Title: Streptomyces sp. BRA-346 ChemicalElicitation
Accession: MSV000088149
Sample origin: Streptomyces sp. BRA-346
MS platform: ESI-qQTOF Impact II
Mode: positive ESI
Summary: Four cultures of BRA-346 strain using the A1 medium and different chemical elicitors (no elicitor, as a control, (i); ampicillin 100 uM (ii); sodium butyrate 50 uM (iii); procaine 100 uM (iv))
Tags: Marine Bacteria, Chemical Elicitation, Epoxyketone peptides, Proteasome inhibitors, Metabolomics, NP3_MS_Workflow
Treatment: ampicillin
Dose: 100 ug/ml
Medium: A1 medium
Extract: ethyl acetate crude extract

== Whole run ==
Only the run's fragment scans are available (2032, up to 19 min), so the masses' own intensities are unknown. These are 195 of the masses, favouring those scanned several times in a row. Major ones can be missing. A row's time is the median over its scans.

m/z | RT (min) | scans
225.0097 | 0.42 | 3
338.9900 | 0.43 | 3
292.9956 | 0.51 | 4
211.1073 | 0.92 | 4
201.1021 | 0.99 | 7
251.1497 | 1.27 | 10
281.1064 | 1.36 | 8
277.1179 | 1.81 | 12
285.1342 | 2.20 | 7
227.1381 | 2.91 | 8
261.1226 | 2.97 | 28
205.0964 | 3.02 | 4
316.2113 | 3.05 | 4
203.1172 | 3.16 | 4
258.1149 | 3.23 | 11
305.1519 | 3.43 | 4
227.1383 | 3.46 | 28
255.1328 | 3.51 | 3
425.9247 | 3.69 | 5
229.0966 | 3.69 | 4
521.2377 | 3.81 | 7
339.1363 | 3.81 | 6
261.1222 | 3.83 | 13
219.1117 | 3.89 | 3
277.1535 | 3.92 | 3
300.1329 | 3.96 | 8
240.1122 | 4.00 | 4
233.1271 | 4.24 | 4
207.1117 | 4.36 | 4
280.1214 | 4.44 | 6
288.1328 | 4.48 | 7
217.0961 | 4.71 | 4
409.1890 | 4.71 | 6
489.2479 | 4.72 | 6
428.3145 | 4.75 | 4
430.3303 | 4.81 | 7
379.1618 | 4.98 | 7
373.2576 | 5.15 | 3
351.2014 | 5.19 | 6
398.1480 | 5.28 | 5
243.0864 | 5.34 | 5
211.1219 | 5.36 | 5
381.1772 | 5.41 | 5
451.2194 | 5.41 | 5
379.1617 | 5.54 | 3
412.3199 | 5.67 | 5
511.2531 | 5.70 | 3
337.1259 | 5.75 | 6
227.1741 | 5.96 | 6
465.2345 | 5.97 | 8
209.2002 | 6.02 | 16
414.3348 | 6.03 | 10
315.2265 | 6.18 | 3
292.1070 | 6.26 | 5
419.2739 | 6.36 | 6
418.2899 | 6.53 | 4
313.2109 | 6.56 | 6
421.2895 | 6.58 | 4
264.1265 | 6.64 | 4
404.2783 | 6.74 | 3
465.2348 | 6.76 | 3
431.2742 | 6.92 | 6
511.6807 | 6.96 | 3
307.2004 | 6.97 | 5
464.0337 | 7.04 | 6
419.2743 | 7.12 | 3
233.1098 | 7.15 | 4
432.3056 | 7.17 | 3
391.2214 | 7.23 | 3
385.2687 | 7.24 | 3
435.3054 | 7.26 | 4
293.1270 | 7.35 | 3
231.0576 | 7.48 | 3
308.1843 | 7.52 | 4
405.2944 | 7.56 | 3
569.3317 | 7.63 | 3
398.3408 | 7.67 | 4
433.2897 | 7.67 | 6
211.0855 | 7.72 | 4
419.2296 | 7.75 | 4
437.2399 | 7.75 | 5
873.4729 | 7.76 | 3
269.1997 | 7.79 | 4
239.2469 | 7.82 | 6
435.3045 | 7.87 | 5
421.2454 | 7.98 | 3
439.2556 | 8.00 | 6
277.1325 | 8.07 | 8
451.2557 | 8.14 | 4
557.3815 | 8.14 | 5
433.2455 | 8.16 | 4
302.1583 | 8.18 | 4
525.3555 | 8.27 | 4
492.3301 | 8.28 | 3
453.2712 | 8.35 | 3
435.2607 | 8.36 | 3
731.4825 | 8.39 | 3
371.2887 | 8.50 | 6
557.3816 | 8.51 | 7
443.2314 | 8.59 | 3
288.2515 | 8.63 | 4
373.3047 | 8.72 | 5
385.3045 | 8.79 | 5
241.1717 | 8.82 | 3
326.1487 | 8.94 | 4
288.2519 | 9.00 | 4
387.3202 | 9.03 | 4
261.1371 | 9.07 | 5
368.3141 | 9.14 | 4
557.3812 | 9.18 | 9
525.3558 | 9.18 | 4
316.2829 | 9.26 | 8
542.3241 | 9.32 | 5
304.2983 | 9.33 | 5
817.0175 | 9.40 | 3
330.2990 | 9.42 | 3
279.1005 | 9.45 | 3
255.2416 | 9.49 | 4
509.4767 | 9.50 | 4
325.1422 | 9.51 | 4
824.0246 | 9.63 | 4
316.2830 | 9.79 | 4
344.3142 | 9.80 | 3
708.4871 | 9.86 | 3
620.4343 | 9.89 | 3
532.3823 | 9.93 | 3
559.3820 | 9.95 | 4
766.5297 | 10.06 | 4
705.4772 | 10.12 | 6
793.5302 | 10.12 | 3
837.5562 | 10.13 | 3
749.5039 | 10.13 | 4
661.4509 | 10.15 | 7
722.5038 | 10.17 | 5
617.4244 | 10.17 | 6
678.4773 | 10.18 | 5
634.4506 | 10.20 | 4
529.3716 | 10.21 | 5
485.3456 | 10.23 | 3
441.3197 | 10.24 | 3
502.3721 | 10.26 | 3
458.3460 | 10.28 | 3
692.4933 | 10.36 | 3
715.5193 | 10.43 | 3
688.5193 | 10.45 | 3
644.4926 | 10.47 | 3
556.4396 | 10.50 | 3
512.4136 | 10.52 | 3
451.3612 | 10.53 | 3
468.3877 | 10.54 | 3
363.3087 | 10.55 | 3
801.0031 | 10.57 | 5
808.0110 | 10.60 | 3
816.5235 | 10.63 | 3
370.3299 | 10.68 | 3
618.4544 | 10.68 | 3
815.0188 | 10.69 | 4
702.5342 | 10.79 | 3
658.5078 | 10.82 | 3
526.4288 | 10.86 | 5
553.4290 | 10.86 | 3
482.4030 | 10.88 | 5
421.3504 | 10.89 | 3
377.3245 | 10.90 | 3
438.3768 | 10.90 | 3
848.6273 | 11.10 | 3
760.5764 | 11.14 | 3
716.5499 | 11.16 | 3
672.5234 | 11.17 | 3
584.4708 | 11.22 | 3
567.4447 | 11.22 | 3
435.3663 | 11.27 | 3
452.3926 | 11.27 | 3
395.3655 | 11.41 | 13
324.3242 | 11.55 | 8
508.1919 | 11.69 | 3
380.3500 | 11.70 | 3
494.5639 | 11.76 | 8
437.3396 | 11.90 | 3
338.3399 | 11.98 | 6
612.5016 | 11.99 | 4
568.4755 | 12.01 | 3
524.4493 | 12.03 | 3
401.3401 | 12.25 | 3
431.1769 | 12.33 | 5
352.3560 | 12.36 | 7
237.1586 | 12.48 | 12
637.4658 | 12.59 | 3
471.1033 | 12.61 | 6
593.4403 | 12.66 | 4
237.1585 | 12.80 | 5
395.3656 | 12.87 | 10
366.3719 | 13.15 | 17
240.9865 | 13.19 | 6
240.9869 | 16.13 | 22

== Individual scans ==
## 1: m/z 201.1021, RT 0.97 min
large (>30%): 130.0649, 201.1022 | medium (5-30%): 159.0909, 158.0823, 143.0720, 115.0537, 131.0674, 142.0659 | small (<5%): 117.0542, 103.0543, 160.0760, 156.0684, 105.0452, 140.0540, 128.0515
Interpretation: [M+H]+ of C12H12N2O; best candidate, uncertain: N-(quinolin-4-ylmethyl)acetamide, CC(=O)NCc1ccnc2ccccc12. Confidence 0.69. Class: Quinolines and derivatives.
Assigned peaks:
- 201.1022: precursor
- 159.0909: C10H11N2+ (C2H2O lost)
- 130.0649: C9H8N+ (C3H5NO lost)
- 115.0537: C9H7+ (C3H6N2O lost)
Structure candidates for C12H12N2O [M+H]+, most likely first:
- N-(quinolin-4-ylmethyl)acetamide, CC(=O)NCc1ccnc2ccccc12 0.69
- other 0.31

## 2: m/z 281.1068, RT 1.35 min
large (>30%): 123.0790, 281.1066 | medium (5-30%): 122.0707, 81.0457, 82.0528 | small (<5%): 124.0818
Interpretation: [M+H]+ of C12H16N4O2S; best candidate, uncertain: Cc1ncc(Cn2c(C)c(CCO)sc2=O)c(N)n1. Confidence 0.66.
Assigned peaks:
- 281.1066: precursor
- 123.0790: C8H11O+
- 122.0707: C6H8N3+
Structure candidates for C12H16N4O2S [M+H]+, most likely first:
- Cc1ncc(Cn2c(C)c(CCO)sc2=O)c(N)n1 0.66
- other 0.34

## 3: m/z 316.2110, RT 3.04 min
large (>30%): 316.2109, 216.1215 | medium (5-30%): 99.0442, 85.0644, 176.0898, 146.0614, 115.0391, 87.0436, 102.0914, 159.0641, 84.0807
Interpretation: [M+H]+ of C16H29NO5; best candidate, uncertain: COC(=O)CCC(=O)OCCN1C(C)(C)CC(O)CC1(C)C. Confidence 0.63.
Assigned peaks:
- 316.2109: precursor
- 216.1215: C10H18NO4+
- 159.0641: C7H11O4+
- 115.0391: C5H7O3+
- 102.0914: C5H12NO+
- 99.0442: C5H7O2+
- 87.0436: C4H7O2+
- 85.0644: C5H9O+
- 84.0807: C5H10N+
Structure candidates for C16H29NO5 [M+H]+, most likely first:
- COC(=O)CCC(=O)OCCN1C(C)(C)CC(O)CC1(C)C 0.63
- C=C(CC(=O)OC)OOCCN1C(C)(C)CC(O)CC1(C)C 0.06
- COC(=O)CCC(=O)OCCN1C(C)(C)CCC(O)C1(C)C 0.03
- other 0.28

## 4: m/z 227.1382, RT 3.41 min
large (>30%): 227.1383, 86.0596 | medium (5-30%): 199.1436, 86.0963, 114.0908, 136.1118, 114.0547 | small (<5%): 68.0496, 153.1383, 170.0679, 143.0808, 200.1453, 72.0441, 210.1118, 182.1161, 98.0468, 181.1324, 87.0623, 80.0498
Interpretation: Level 2: cyclo(L-Leu-L-4-Hyp) | C11H18N2O3 | [M+H]+ | CC(C)CC1NC(=O)C2CC(O)CN2C1=O Regioisomers cannot be ruled out by MS2.
Assigned peaks:
- 227.1383: precursor
- 210.1118: C11H16NO3+ (NH3 lost)
- 199.1436: C10H19N2O2+ (CO lost)
- 182.1161: C10H16NO2+ (CH3NO lost)
- 181.1324: C10H17N2O+ (CH2O2 lost)
- 153.1383: C9H17N2+ (C2H2O3 lost)
- 143.0808: C6H11N2O2+ (C5H8O lost)
- 136.1118: C9H14N+ (C2H5NO3 lost)
- 114.0908: C6H12NO+
- 114.0547: C5H8NO2+
- 86.0963: C5H12N+
- 86.0596: C4H8NO+
- 80.0498: C5H6N+
- 72.0441: C3H6NO+
- 68.0496: C4H6N+

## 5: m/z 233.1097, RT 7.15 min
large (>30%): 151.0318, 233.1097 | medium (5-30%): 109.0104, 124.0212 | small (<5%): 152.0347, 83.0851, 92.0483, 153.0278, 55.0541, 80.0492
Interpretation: N-Cyclohexyl-1,3-benzothiazol-2-amine, C13H16N2S, [M+H]+, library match (level 2). SMILES c1ccc2sc(NC3CCCCC3)nc2c1.
Assigned peaks:
- 233.1097: precursor
- 151.0318: C7H7N2S+ from *Nc1nc2ccccc2s1
- 124.0212: C6H6NS+
- 109.0104: C6H5S+
- 92.0483: C6H6N+
- 83.0851: C6H11+ from *C1CCCCC1
- 80.0492: C5H6N+
- 55.0541: C4H7+

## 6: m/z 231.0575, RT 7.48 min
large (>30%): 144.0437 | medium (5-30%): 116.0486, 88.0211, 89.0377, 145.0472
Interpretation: [M+H]+ of C12H10N2OS; best candidate, uncertain: 3-(4,5-dihydro-1,3-thiazole-2-carbonyl)-1H-indole, O=C(C1=NCCS1)c1c[nH]c2ccccc12. Confidence 0.56. Class: Indoles and derivatives.
Assigned peaks:
- 144.0437: C9H6NO+ (C3H5NS lost)
- 116.0486: C8H6N+
- 89.0377: C7H5+
- 88.0211: C3H6NS+
Structure candidates for C12H10N2OS [M+H]+, most likely first:
- 3-(4,5-dihydro-1,3-thiazole-2-carbonyl)-1H-indole, O=C(C1=NCCS1)c1c[nH]c2ccccc12 0.56
- other 0.44

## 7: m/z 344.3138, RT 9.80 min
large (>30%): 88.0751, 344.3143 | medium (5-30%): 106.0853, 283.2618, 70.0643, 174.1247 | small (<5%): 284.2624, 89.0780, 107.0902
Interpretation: [M+H]+ of C20H41NO3; a weak lead is N,N-bis(2-hydroxyethyl)hexadecanamide, CCCCCCCCCCCCCCCC(=O)N(CCO)CCO or something close to it. Confidence 0.66. Class: Fatty Acyls.
Assigned peaks:
- 344.3143: precursor
- 283.2618: C18H35O2+ (C2H7NO lost)
- 106.0853: C4H12NO2+
- 88.0751: C4H10NO+
- 70.0643: C4H8N+

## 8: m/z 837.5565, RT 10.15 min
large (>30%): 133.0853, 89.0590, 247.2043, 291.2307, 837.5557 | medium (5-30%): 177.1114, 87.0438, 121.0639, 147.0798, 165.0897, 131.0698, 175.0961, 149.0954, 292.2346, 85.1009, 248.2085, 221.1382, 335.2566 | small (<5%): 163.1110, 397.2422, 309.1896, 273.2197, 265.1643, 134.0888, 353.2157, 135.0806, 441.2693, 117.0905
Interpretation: [M+H]+ of C43H80O15; a weak lead is CCCCCCCCCc1ccc(OCCOCCOCCOCCOCCOCCOCCOCCOCCOCCOCCOCCOCCOCCO)cc1 or something close to it. Confidence 0.51. Class: Phenol ethers.
Assigned peaks:
- 837.5557: precursor
- 397.2422: C18H37O9+
- 335.2566: C21H35O3+
- 309.1896: C14H29O7+
- 291.2307: C19H31O2+
- 273.2197: C19H29O+
- 247.2043: C17H27O+
- 221.1382: C10H21O5+
- 177.1114: C8H17O4+
- 175.0961: C8H15O4+
- 165.0897: C10H13O2+
- 163.1110: C11H15O+
- 149.0954: C10H13O+
- 147.0798: C10H11O+
- 133.0853: C6H13O3+
- 131.0698: C6H11O3+
- 121.0639: C8H9O+
- 89.0590: C4H9O2+
- 87.0438: C4H7O2+
- 85.1009: C6H13+
Structure candidates for C43H80O15 [M+H]+, most likely first:
- CCCCCCCCCc1ccc(OCCOCCOCCOCCOCCOCCOCCOCCOCCOCCOCCOCCOCCOCCO)cc1 0.42
- CCC(C)CCC(CC)c1ccc(OCCOCCOCCOCCOCCOCCOCCOCCOCCOCCOCCOCCOCCOCCO)cc1 0.03
- other 0.55

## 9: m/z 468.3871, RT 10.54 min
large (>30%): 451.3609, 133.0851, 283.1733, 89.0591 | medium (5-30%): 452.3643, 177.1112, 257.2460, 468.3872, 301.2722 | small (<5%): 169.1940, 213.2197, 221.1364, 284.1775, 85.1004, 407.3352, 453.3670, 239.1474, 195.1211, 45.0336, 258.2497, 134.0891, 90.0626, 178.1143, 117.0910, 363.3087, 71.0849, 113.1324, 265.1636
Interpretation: Likely Hexaethylene glycol monododecyl ether, CCCCCCCCCCCCOCCOCCOCCOCCOCCOCCO or a close isomer (C24H50O7, [M+NH4]+). Confidence 0.70. Class: Organooxygen compounds.
Assigned peaks:
- 468.3872: precursor
- 451.3609: C24H51O7+ (NH3 lost)
- 283.1733: C12H27O7+
- 257.2460: C16H33O2+
- 213.2197: C14H29O+
- 169.1940: C12H25+

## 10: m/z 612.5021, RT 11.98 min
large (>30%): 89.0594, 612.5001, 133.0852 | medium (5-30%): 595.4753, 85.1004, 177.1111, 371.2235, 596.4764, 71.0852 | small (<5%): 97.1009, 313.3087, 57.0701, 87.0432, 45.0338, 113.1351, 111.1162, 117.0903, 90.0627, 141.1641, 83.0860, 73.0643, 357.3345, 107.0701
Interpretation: [M+NH4]+ of C32H66O9; a weak lead is CCCCCCCCCCCCCCCCOCCOCCOCCOCCOCCOCCOCCOCCO or something close to it. Confidence 0.53. Class: Organooxygen compounds.
Assigned peaks:
- 612.5001: precursor
- 595.4753: C32H67O9+ (NH3 lost)
- 313.3087: C20H41O2+
- 97.1009: C7H13+
- 85.1004: C6H13+
- 71.0852: C5H11+
- 57.0701: C4H9+

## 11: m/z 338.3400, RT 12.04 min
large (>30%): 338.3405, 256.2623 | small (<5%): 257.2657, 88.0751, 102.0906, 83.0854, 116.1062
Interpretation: Likely N-cyclohexylhexadecanamide, CCCCCCCCCCCCCCCC(=O)NC1CCCCC1 or a close isomer (C22H43NO, [M+H]+). Confidence 0.75. Class: Fatty Acyls.
Assigned peaks:
- 338.3405: precursor
- 256.2623: C16H34NO+ (C6H10 lost)
- 102.0906: C5H12NO+
- 88.0751: C4H10NO+

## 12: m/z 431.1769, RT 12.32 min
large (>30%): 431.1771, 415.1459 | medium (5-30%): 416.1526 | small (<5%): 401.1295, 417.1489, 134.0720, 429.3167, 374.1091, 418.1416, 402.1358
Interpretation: [M+H]+ of C26H26N2O2S; best candidate, uncertain: CC(C)(C)c1ccc2oc(-c3ccc(-c4nc5cc(C(C)(C)C)ccc5o4)s3)nc2c1. Confidence 0.59. Class: Benzoxazoles.
Assigned peaks:
- 431.1771: precursor
- 416.1526: C25H24N2O2S+•
- 415.1459: C25H23N2O2S+ (CH4 lost)
- 401.1295: C24H21N2O2S+ (C2H6 lost)
Structure candidates for C26H26N2O2S [M+H]+, most likely first:
- CC(C)(C)c1ccc2oc(-c3ccc(-c4nc5cc(C(C)(C)C)ccc5o4)s3)nc2c1 0.59
- CC1(C)CCN2CCC(C)(C)c3c2c1cc1cc(-c2nc4ccccc4s2)c(=O)oc31 0.05
- other 0.36

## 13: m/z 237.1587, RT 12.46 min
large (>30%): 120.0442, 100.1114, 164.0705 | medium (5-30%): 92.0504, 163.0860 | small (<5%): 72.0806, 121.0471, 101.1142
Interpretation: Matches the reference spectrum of Procaine. Formula C13H20N2O2, ion [M+H]+, structure CCN(CC)CCOC(=O)c1ccc(N)cc1. Compound class: Benzene and substituted derivatives.
Assigned peaks:
- 164.0705: C9H10NO2+ from *CCOC(=O)c1ccc(N)cc1
- 120.0442: C7H6NO+ from *C(=O)c1ccc(N)cc1
- 100.1114: C6H14N+
- 72.0806: C4H10N+ from *N(CC)CC

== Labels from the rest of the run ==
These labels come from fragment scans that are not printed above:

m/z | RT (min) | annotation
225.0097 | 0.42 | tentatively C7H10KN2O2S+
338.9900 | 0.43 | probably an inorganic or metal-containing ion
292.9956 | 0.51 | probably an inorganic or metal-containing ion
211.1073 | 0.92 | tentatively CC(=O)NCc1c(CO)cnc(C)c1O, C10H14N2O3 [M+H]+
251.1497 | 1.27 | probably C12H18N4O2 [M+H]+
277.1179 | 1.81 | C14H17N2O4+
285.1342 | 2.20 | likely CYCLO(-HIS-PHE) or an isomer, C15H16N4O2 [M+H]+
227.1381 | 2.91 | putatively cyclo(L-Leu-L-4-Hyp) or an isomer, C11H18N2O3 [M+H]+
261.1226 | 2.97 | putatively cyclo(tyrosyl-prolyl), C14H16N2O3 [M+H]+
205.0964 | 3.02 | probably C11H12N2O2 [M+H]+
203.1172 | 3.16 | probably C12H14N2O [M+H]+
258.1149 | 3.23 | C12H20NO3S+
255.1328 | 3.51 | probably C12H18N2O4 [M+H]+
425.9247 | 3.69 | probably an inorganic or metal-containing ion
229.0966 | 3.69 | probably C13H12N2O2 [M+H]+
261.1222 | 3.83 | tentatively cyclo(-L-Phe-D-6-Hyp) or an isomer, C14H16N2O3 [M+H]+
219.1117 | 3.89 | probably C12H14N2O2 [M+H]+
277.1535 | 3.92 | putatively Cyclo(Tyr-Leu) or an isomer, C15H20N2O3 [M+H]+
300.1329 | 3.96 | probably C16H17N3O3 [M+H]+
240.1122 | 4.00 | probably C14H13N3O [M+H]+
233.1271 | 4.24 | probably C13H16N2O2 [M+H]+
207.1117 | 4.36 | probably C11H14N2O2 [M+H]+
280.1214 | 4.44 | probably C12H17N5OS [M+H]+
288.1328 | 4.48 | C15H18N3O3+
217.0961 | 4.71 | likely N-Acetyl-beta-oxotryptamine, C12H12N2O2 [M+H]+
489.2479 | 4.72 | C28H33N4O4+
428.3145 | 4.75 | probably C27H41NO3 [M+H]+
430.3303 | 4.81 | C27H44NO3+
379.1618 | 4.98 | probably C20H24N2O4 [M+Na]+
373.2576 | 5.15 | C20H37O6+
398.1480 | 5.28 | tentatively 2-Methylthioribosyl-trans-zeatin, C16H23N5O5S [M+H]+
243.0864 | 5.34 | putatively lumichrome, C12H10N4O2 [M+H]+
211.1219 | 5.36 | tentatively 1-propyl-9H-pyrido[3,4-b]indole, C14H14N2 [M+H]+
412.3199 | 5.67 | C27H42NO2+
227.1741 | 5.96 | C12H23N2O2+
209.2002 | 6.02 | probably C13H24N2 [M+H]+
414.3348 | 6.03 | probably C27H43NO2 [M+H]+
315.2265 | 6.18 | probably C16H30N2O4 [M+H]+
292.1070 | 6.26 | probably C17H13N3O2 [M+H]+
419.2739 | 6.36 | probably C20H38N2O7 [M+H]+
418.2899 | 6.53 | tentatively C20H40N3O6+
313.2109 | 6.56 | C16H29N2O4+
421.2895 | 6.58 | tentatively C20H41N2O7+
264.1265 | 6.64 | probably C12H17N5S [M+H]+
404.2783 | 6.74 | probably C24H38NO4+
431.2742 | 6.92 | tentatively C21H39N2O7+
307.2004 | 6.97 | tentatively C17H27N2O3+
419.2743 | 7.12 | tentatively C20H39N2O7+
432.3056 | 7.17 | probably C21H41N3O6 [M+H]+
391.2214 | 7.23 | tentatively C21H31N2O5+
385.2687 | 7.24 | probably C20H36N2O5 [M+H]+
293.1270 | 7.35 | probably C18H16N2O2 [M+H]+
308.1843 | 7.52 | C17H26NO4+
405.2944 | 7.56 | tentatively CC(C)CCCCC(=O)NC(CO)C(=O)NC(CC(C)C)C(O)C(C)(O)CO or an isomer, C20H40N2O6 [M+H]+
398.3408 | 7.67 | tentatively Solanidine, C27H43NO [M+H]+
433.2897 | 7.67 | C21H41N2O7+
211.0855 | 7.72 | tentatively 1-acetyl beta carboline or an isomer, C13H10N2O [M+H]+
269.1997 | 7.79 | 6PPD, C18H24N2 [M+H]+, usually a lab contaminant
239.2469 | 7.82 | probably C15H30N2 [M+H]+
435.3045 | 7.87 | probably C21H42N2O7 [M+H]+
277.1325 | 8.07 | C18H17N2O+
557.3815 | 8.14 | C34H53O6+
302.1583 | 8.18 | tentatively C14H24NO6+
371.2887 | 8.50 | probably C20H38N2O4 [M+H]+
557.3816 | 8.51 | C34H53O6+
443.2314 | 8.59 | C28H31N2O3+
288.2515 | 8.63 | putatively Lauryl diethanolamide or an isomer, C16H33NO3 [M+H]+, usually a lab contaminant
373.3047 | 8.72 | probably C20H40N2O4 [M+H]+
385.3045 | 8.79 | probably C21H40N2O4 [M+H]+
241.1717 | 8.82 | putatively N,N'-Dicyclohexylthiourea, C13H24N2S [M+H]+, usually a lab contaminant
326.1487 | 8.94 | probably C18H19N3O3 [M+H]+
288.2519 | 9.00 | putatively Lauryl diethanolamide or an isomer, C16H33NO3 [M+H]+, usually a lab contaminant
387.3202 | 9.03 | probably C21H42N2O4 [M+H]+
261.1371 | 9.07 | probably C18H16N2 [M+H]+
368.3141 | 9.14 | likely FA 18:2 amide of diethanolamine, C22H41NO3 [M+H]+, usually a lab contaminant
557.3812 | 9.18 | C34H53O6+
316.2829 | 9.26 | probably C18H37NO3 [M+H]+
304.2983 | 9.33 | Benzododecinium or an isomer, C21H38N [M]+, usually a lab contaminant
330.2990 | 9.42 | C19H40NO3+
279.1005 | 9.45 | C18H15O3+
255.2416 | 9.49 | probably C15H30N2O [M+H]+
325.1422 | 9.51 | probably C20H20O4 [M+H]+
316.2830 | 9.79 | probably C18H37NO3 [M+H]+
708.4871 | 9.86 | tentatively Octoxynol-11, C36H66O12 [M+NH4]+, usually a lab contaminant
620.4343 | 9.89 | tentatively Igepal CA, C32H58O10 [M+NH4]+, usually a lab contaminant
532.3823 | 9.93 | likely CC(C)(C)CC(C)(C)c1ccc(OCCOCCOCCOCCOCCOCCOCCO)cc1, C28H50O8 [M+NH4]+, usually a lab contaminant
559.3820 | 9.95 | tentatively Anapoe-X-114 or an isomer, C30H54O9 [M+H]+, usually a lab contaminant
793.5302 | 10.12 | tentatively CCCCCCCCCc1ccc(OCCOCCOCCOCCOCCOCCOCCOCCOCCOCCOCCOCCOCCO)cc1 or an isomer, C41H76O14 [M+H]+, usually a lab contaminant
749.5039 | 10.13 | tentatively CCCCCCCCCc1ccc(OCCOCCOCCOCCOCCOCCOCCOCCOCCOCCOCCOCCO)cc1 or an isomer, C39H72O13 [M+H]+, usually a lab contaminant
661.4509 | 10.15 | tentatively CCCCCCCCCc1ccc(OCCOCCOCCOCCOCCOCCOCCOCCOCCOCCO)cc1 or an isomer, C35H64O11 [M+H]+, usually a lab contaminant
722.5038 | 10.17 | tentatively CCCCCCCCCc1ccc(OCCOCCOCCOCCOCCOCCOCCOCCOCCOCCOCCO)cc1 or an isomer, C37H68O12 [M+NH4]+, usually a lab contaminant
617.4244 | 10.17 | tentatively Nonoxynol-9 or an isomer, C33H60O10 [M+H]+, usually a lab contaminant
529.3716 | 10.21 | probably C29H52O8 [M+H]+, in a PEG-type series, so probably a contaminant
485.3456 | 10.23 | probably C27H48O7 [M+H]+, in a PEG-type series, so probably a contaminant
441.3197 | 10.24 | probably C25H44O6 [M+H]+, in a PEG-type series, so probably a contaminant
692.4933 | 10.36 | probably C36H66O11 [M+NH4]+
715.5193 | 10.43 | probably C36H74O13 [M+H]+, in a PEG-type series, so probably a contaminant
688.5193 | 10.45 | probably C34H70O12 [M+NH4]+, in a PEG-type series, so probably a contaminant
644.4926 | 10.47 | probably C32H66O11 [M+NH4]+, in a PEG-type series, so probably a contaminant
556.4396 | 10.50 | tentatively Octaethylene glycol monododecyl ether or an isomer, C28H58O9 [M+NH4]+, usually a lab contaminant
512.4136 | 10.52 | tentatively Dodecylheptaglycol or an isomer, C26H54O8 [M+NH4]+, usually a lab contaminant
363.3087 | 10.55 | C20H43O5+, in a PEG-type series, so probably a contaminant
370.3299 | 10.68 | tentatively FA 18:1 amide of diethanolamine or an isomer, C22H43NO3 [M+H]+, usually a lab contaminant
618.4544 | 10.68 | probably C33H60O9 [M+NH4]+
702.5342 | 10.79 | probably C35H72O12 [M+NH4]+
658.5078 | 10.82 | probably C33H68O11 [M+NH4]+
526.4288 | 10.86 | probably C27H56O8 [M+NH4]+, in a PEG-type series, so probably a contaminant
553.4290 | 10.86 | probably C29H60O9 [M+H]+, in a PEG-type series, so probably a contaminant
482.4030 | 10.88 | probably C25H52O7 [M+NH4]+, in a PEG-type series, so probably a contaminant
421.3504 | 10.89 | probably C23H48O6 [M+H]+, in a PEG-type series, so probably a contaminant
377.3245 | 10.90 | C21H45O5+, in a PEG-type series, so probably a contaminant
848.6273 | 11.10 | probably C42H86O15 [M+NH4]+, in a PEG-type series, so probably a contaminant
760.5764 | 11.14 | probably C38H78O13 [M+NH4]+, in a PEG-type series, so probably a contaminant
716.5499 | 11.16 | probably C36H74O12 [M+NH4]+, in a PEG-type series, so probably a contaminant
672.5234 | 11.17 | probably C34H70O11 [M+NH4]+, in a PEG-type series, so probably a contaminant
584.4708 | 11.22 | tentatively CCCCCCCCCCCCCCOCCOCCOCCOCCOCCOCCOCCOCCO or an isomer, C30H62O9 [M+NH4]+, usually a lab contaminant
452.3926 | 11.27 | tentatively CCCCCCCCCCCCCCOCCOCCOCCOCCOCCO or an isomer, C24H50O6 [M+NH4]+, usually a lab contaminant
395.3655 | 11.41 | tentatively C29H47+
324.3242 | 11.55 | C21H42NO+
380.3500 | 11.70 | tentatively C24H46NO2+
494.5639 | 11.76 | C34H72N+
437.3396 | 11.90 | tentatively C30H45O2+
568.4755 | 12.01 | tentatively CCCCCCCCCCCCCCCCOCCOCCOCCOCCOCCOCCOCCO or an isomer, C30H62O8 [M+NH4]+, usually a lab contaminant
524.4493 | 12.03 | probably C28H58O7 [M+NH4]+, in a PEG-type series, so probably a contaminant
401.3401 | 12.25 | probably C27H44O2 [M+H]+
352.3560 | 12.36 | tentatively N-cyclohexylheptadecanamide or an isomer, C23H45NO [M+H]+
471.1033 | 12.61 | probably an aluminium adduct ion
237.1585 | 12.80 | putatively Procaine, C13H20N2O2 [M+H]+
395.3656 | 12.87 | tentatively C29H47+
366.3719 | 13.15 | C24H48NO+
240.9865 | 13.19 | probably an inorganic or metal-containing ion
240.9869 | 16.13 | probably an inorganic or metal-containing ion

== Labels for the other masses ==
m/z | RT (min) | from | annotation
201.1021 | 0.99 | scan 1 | tentatively N-(quinolin-4-ylmethyl)acetamide, C12H12N2O [M+H]+
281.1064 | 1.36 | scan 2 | tentatively Cc1ncc(Cn2c(C)c(CCO)sc2=O)c(N)n1, C12H16N4O2S [M+H]+
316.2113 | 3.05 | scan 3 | tentatively COC(=O)CCC(=O)OCCN1C(C)(C)CC(O)CC1(C)C, C16H29NO5 [M+H]+, usually a lab contaminant
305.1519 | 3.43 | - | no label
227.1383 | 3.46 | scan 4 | putatively cyclo(L-Leu-L-4-Hyp) or an isomer, C11H18N2O3 [M+H]+
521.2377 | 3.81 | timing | probably [2M+H]+ of the molecule that gives 261.1222 (tentatively cyclo(-L-Phe-D-6-Hyp) or an isomer)
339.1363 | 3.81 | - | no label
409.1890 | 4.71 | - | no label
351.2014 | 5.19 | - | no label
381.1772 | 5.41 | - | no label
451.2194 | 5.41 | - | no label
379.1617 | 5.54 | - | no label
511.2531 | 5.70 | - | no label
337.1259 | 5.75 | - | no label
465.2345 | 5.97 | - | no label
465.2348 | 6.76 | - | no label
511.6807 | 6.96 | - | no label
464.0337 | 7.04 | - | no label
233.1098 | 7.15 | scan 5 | putatively N-Cyclohexyl-1,3-benzothiazol-2-amine, C13H16N2S [M+H]+, usually a lab contaminant
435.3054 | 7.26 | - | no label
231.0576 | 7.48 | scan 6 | tentatively 3-(4,5-dihydro-1,3-thiazole-2-carbonyl)-1H-indole, C12H10N2OS [M+H]+
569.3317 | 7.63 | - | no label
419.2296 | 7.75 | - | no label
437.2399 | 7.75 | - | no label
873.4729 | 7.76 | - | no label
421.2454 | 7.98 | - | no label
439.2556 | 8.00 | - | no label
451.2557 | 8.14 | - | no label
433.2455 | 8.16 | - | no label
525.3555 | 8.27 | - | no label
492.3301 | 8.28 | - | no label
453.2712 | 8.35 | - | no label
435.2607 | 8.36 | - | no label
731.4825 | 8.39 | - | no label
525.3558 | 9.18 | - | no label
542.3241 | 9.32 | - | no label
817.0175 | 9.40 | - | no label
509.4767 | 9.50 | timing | probably [2M+H]+ of the molecule that gives 255.2416 (C15H30N2O)
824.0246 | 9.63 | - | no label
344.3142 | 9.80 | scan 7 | tentatively N,N-bis(2-hydroxyethyl)hexadecanamide or an isomer, C20H41NO3 [M+H]+, usually a lab contaminant
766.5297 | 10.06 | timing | probably [M+NH4]+ of the molecule that gives 749.5039 (C39H72O13), usually a lab contaminant
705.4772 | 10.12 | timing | probably [M+H]+ of the molecule that gives 722.5038 (C37H68O12), usually a lab contaminant
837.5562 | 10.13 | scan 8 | tentatively CCCCCCCCCc1ccc(OCCOCCOCCOCCOCCOCCOCCOCCOCCOCCOCCOCCOCCOCCO)cc1 or an isomer, C43H80O15 [M+H]+, usually a lab contaminant
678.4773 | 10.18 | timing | probably [M+NH4]+ of the molecule that gives 661.4509 (C35H64O11), usually a lab contaminant
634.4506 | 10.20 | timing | probably [M+NH4]+ of the molecule that gives 617.4244 (tentatively Nonoxynol-9 or an isomer), usually a lab contaminant
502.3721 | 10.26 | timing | probably [M+NH4]+ of the molecule that gives 485.3456 (C27H48O7), in a PEG-type series, so probably a contaminant
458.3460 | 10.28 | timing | probably [M+NH4]+ of the molecule that gives 441.3197 (C25H44O6), in a PEG-type series, so probably a contaminant
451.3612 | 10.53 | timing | probably [M+H]+ of the molecule that gives 468.3877 (likely Hexaethylene glycol monododecyl ether or an isomer), usually a lab contaminant
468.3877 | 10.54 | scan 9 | likely Hexaethylene glycol monododecyl ether or an isomer, C24H50O7 [M+NH4]+, usually a lab contaminant
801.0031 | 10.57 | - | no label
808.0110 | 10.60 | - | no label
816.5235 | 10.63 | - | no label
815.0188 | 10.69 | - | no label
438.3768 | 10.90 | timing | probably [M+NH4]+ of the molecule that gives 421.3504 (C23H48O6), in a PEG-type series, so probably a contaminant
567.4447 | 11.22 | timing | probably [M+H]+ of the molecule that gives 584.4708 (tentatively CCCCCCCCCCCCCCOCCOCCOCCOCCOCCOCCOCCOCCO or an isomer), usually a lab contaminant
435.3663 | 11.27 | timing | probably [M+H]+ of the molecule that gives 452.3926 (tentatively CCCCCCCCCCCCCCOCCOCCOCCOCCOCCO or an isomer), usually a lab contaminant
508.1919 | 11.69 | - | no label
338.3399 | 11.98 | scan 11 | likely N-cyclohexylhexadecanamide or an isomer, C22H43NO [M+H]+, usually a lab contaminant
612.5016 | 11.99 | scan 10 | tentatively CCCCCCCCCCCCCCCCOCCOCCOCCOCCOCCOCCOCCOCCO or an isomer, C32H66O9 [M+NH4]+, usually a lab contaminant
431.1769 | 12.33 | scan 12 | tentatively CC(C)(C)c1ccc2oc(-c3ccc(-c4nc5cc(C(C)(C)C)ccc5o4)s3)nc2c1, C26H26N2O2S [M+H]+, usually a lab contaminant
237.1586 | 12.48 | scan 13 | putatively Procaine, C13H20N2O2 [M+H]+
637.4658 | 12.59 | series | probably an ethoxylated polymer, one of a series 44.026 Da apart in neutral mass
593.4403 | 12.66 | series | probably an ethoxylated polymer, one of a series 44.026 Da apart in neutral mass

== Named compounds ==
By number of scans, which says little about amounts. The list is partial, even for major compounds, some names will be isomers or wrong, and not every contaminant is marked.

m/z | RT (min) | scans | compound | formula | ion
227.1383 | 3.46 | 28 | putatively cyclo(L-Leu-L-4-Hyp) or an isomer | C11H18N2O3 | [M+H]+
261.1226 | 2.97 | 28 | putatively cyclo(tyrosyl-prolyl) | C14H16N2O3 | [M+H]+
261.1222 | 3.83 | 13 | tentatively cyclo(-L-Phe-D-6-Hyp) or an isomer | C14H16N2O3 | [M+H]+
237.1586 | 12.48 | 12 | putatively Procaine | C13H20N2O2 | [M+H]+
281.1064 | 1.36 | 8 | tentatively Cc1ncc(Cn2c(C)c(CCO)sc2=O)c(N)n1 | C12H16N4O2S | [M+H]+
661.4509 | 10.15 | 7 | tentatively CCCCCCCCCc1ccc(OCCOCCOCCOCCOCCOCCOCCOCCOCCOCCO)cc1 or an isomer, usually a lab contaminant | C35H64O11 | [M+H]+
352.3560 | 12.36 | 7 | tentatively N-cyclohexylheptadecanamide or an isomer | C23H45NO | [M+H]+
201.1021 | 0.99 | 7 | tentatively N-(quinolin-4-ylmethyl)acetamide | C12H12N2O | [M+H]+
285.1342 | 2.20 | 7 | likely CYCLO(-HIS-PHE) or an isomer | C15H16N4O2 | [M+H]+
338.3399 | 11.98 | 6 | likely N-cyclohexylhexadecanamide or an isomer, usually a lab contaminant | C22H43NO | [M+H]+
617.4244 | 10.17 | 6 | tentatively Nonoxynol-9 or an isomer, usually a lab contaminant | C33H60O10 | [M+H]+
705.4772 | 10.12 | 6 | tentatively CCCCCCCCCc1ccc(OCCOCCOCCOCCOCCOCCOCCOCCOCCOCCOCCO)cc1 or an isomer, usually a lab contaminant | C37H68O12 | probably [M+H]+
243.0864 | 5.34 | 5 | putatively lumichrome | C12H10N4O2 | [M+H]+
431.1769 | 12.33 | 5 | tentatively CC(C)(C)c1ccc2oc(-c3ccc(-c4nc5cc(C(C)(C)C)ccc5o4)s3)nc2c1, usually a lab contaminant | C26H26N2O2S | [M+H]+
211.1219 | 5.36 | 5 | tentatively 1-propyl-9H-pyrido[3,4-b]indole | C14H14N2 | [M+H]+
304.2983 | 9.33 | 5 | Benzododecinium or an isomer, usually a lab contaminant | C21H38N | [M]+
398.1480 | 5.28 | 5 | tentatively 2-Methylthioribosyl-trans-zeatin | C16H23N5O5S | [M+H]+
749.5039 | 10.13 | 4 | tentatively CCCCCCCCCc1ccc(OCCOCCOCCOCCOCCOCCOCCOCCOCCOCCOCCOCCO)cc1 or an isomer, usually a lab contaminant | C39H72O13 | [M+H]+
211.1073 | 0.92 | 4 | tentatively CC(=O)NCc1c(CO)cnc(C)c1O | C10H14N2O3 | [M+H]+
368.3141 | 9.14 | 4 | likely FA 18:2 amide of diethanolamine, usually a lab contaminant | C22H41NO3 | [M+H]+
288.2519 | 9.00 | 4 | putatively Lauryl diethanolamide or an isomer, usually a lab contaminant | C16H33NO3 | [M+H]+
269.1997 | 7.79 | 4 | 6PPD, usually a lab contaminant | C18H24N2 | [M+H]+
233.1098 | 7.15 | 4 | putatively N-Cyclohexyl-1,3-benzothiazol-2-amine, usually a lab contaminant | C13H16N2S | [M+H]+
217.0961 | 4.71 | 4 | likely N-Acetyl-beta-oxotryptamine | C12H12N2O2 | [M+H]+
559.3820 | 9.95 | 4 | tentatively Anapoe-X-114 or an isomer, usually a lab contaminant | C30H54O9 | [M+H]+
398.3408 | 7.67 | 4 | tentatively Solanidine | C27H43NO | [M+H]+
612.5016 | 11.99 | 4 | tentatively CCCCCCCCCCCCCCCCOCCOCCOCCOCCOCCOCCOCCOCCO or an isomer, usually a lab contaminant | C32H66O9 | [M+NH4]+
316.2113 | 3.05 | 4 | tentatively COC(=O)CCC(=O)OCCN1C(C)(C)CC(O)CC1(C)C, usually a lab contaminant | C16H29NO5 | [M+H]+
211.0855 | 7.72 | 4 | tentatively 1-acetyl beta carboline or an isomer | C13H10N2O | [M+H]+
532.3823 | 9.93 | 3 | likely CC(C)(C)CC(C)(C)c1ccc(OCCOCCOCCOCCOCCOCCOCCO)cc1, usually a lab contaminant | C28H50O8 | [M+NH4]+
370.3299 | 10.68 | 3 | tentatively FA 18:1 amide of diethanolamine or an isomer, usually a lab contaminant | C22H43NO3 | [M+H]+
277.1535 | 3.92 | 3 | putatively Cyclo(Tyr-Leu) or an isomer | C15H20N2O3 | [M+H]+
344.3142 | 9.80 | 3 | tentatively N,N-bis(2-hydroxyethyl)hexadecanamide or an isomer, usually a lab contaminant | C20H41NO3 | [M+H]+
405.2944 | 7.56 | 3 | tentatively CC(C)CCCCC(=O)NC(CO)C(=O)NC(CC(C)C)C(O)C(C)(O)CO or an isomer | C20H40N2O6 | [M+H]+
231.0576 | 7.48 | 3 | tentatively 3-(4,5-dihydro-1,3-thiazole-2-carbonyl)-1H-indole | C12H10N2OS | [M+H]+
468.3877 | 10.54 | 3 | likely Hexaethylene glycol monododecyl ether or an isomer, usually a lab contaminant | C24H50O7 | [M+NH4]+
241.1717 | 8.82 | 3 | putatively N,N'-Dicyclohexylthiourea, usually a lab contaminant | C13H24N2S | [M+H]+
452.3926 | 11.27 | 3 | tentatively CCCCCCCCCCCCCCOCCOCCOCCOCCOCCO or an isomer, usually a lab contaminant | C24H50O6 | [M+NH4]+
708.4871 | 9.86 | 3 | tentatively Octoxynol-11, usually a lab contaminant | C36H66O12 | [M+NH4]+
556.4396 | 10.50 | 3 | tentatively Octaethylene glycol monododecyl ether or an isomer, usually a lab contaminant | C28H58O9 | [M+NH4]+
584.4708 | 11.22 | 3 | tentatively CCCCCCCCCCCCCCOCCOCCOCCOCCOCCOCCOCCOCCO or an isomer, usually a lab contaminant | C30H62O9 | [M+NH4]+
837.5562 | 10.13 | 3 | tentatively CCCCCCCCCc1ccc(OCCOCCOCCOCCOCCOCCOCCOCCOCCOCCOCCOCCOCCOCCO)cc1 or an isomer, usually a lab contaminant | C43H80O15 | [M+H]+
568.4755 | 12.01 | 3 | tentatively CCCCCCCCCCCCCCCCOCCOCCOCCOCCOCCOCCOCCO or an isomer, usually a lab contaminant | C30H62O8 | [M+NH4]+
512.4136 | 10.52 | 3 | tentatively Dodecylheptaglycol or an isomer, usually a lab contaminant | C26H54O8 | [M+NH4]+
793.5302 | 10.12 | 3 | tentatively CCCCCCCCCc1ccc(OCCOCCOCCOCCOCCOCCOCCOCCOCCOCCOCCOCCOCCO)cc1 or an isomer, usually a lab contaminant | C41H76O14 | [M+H]+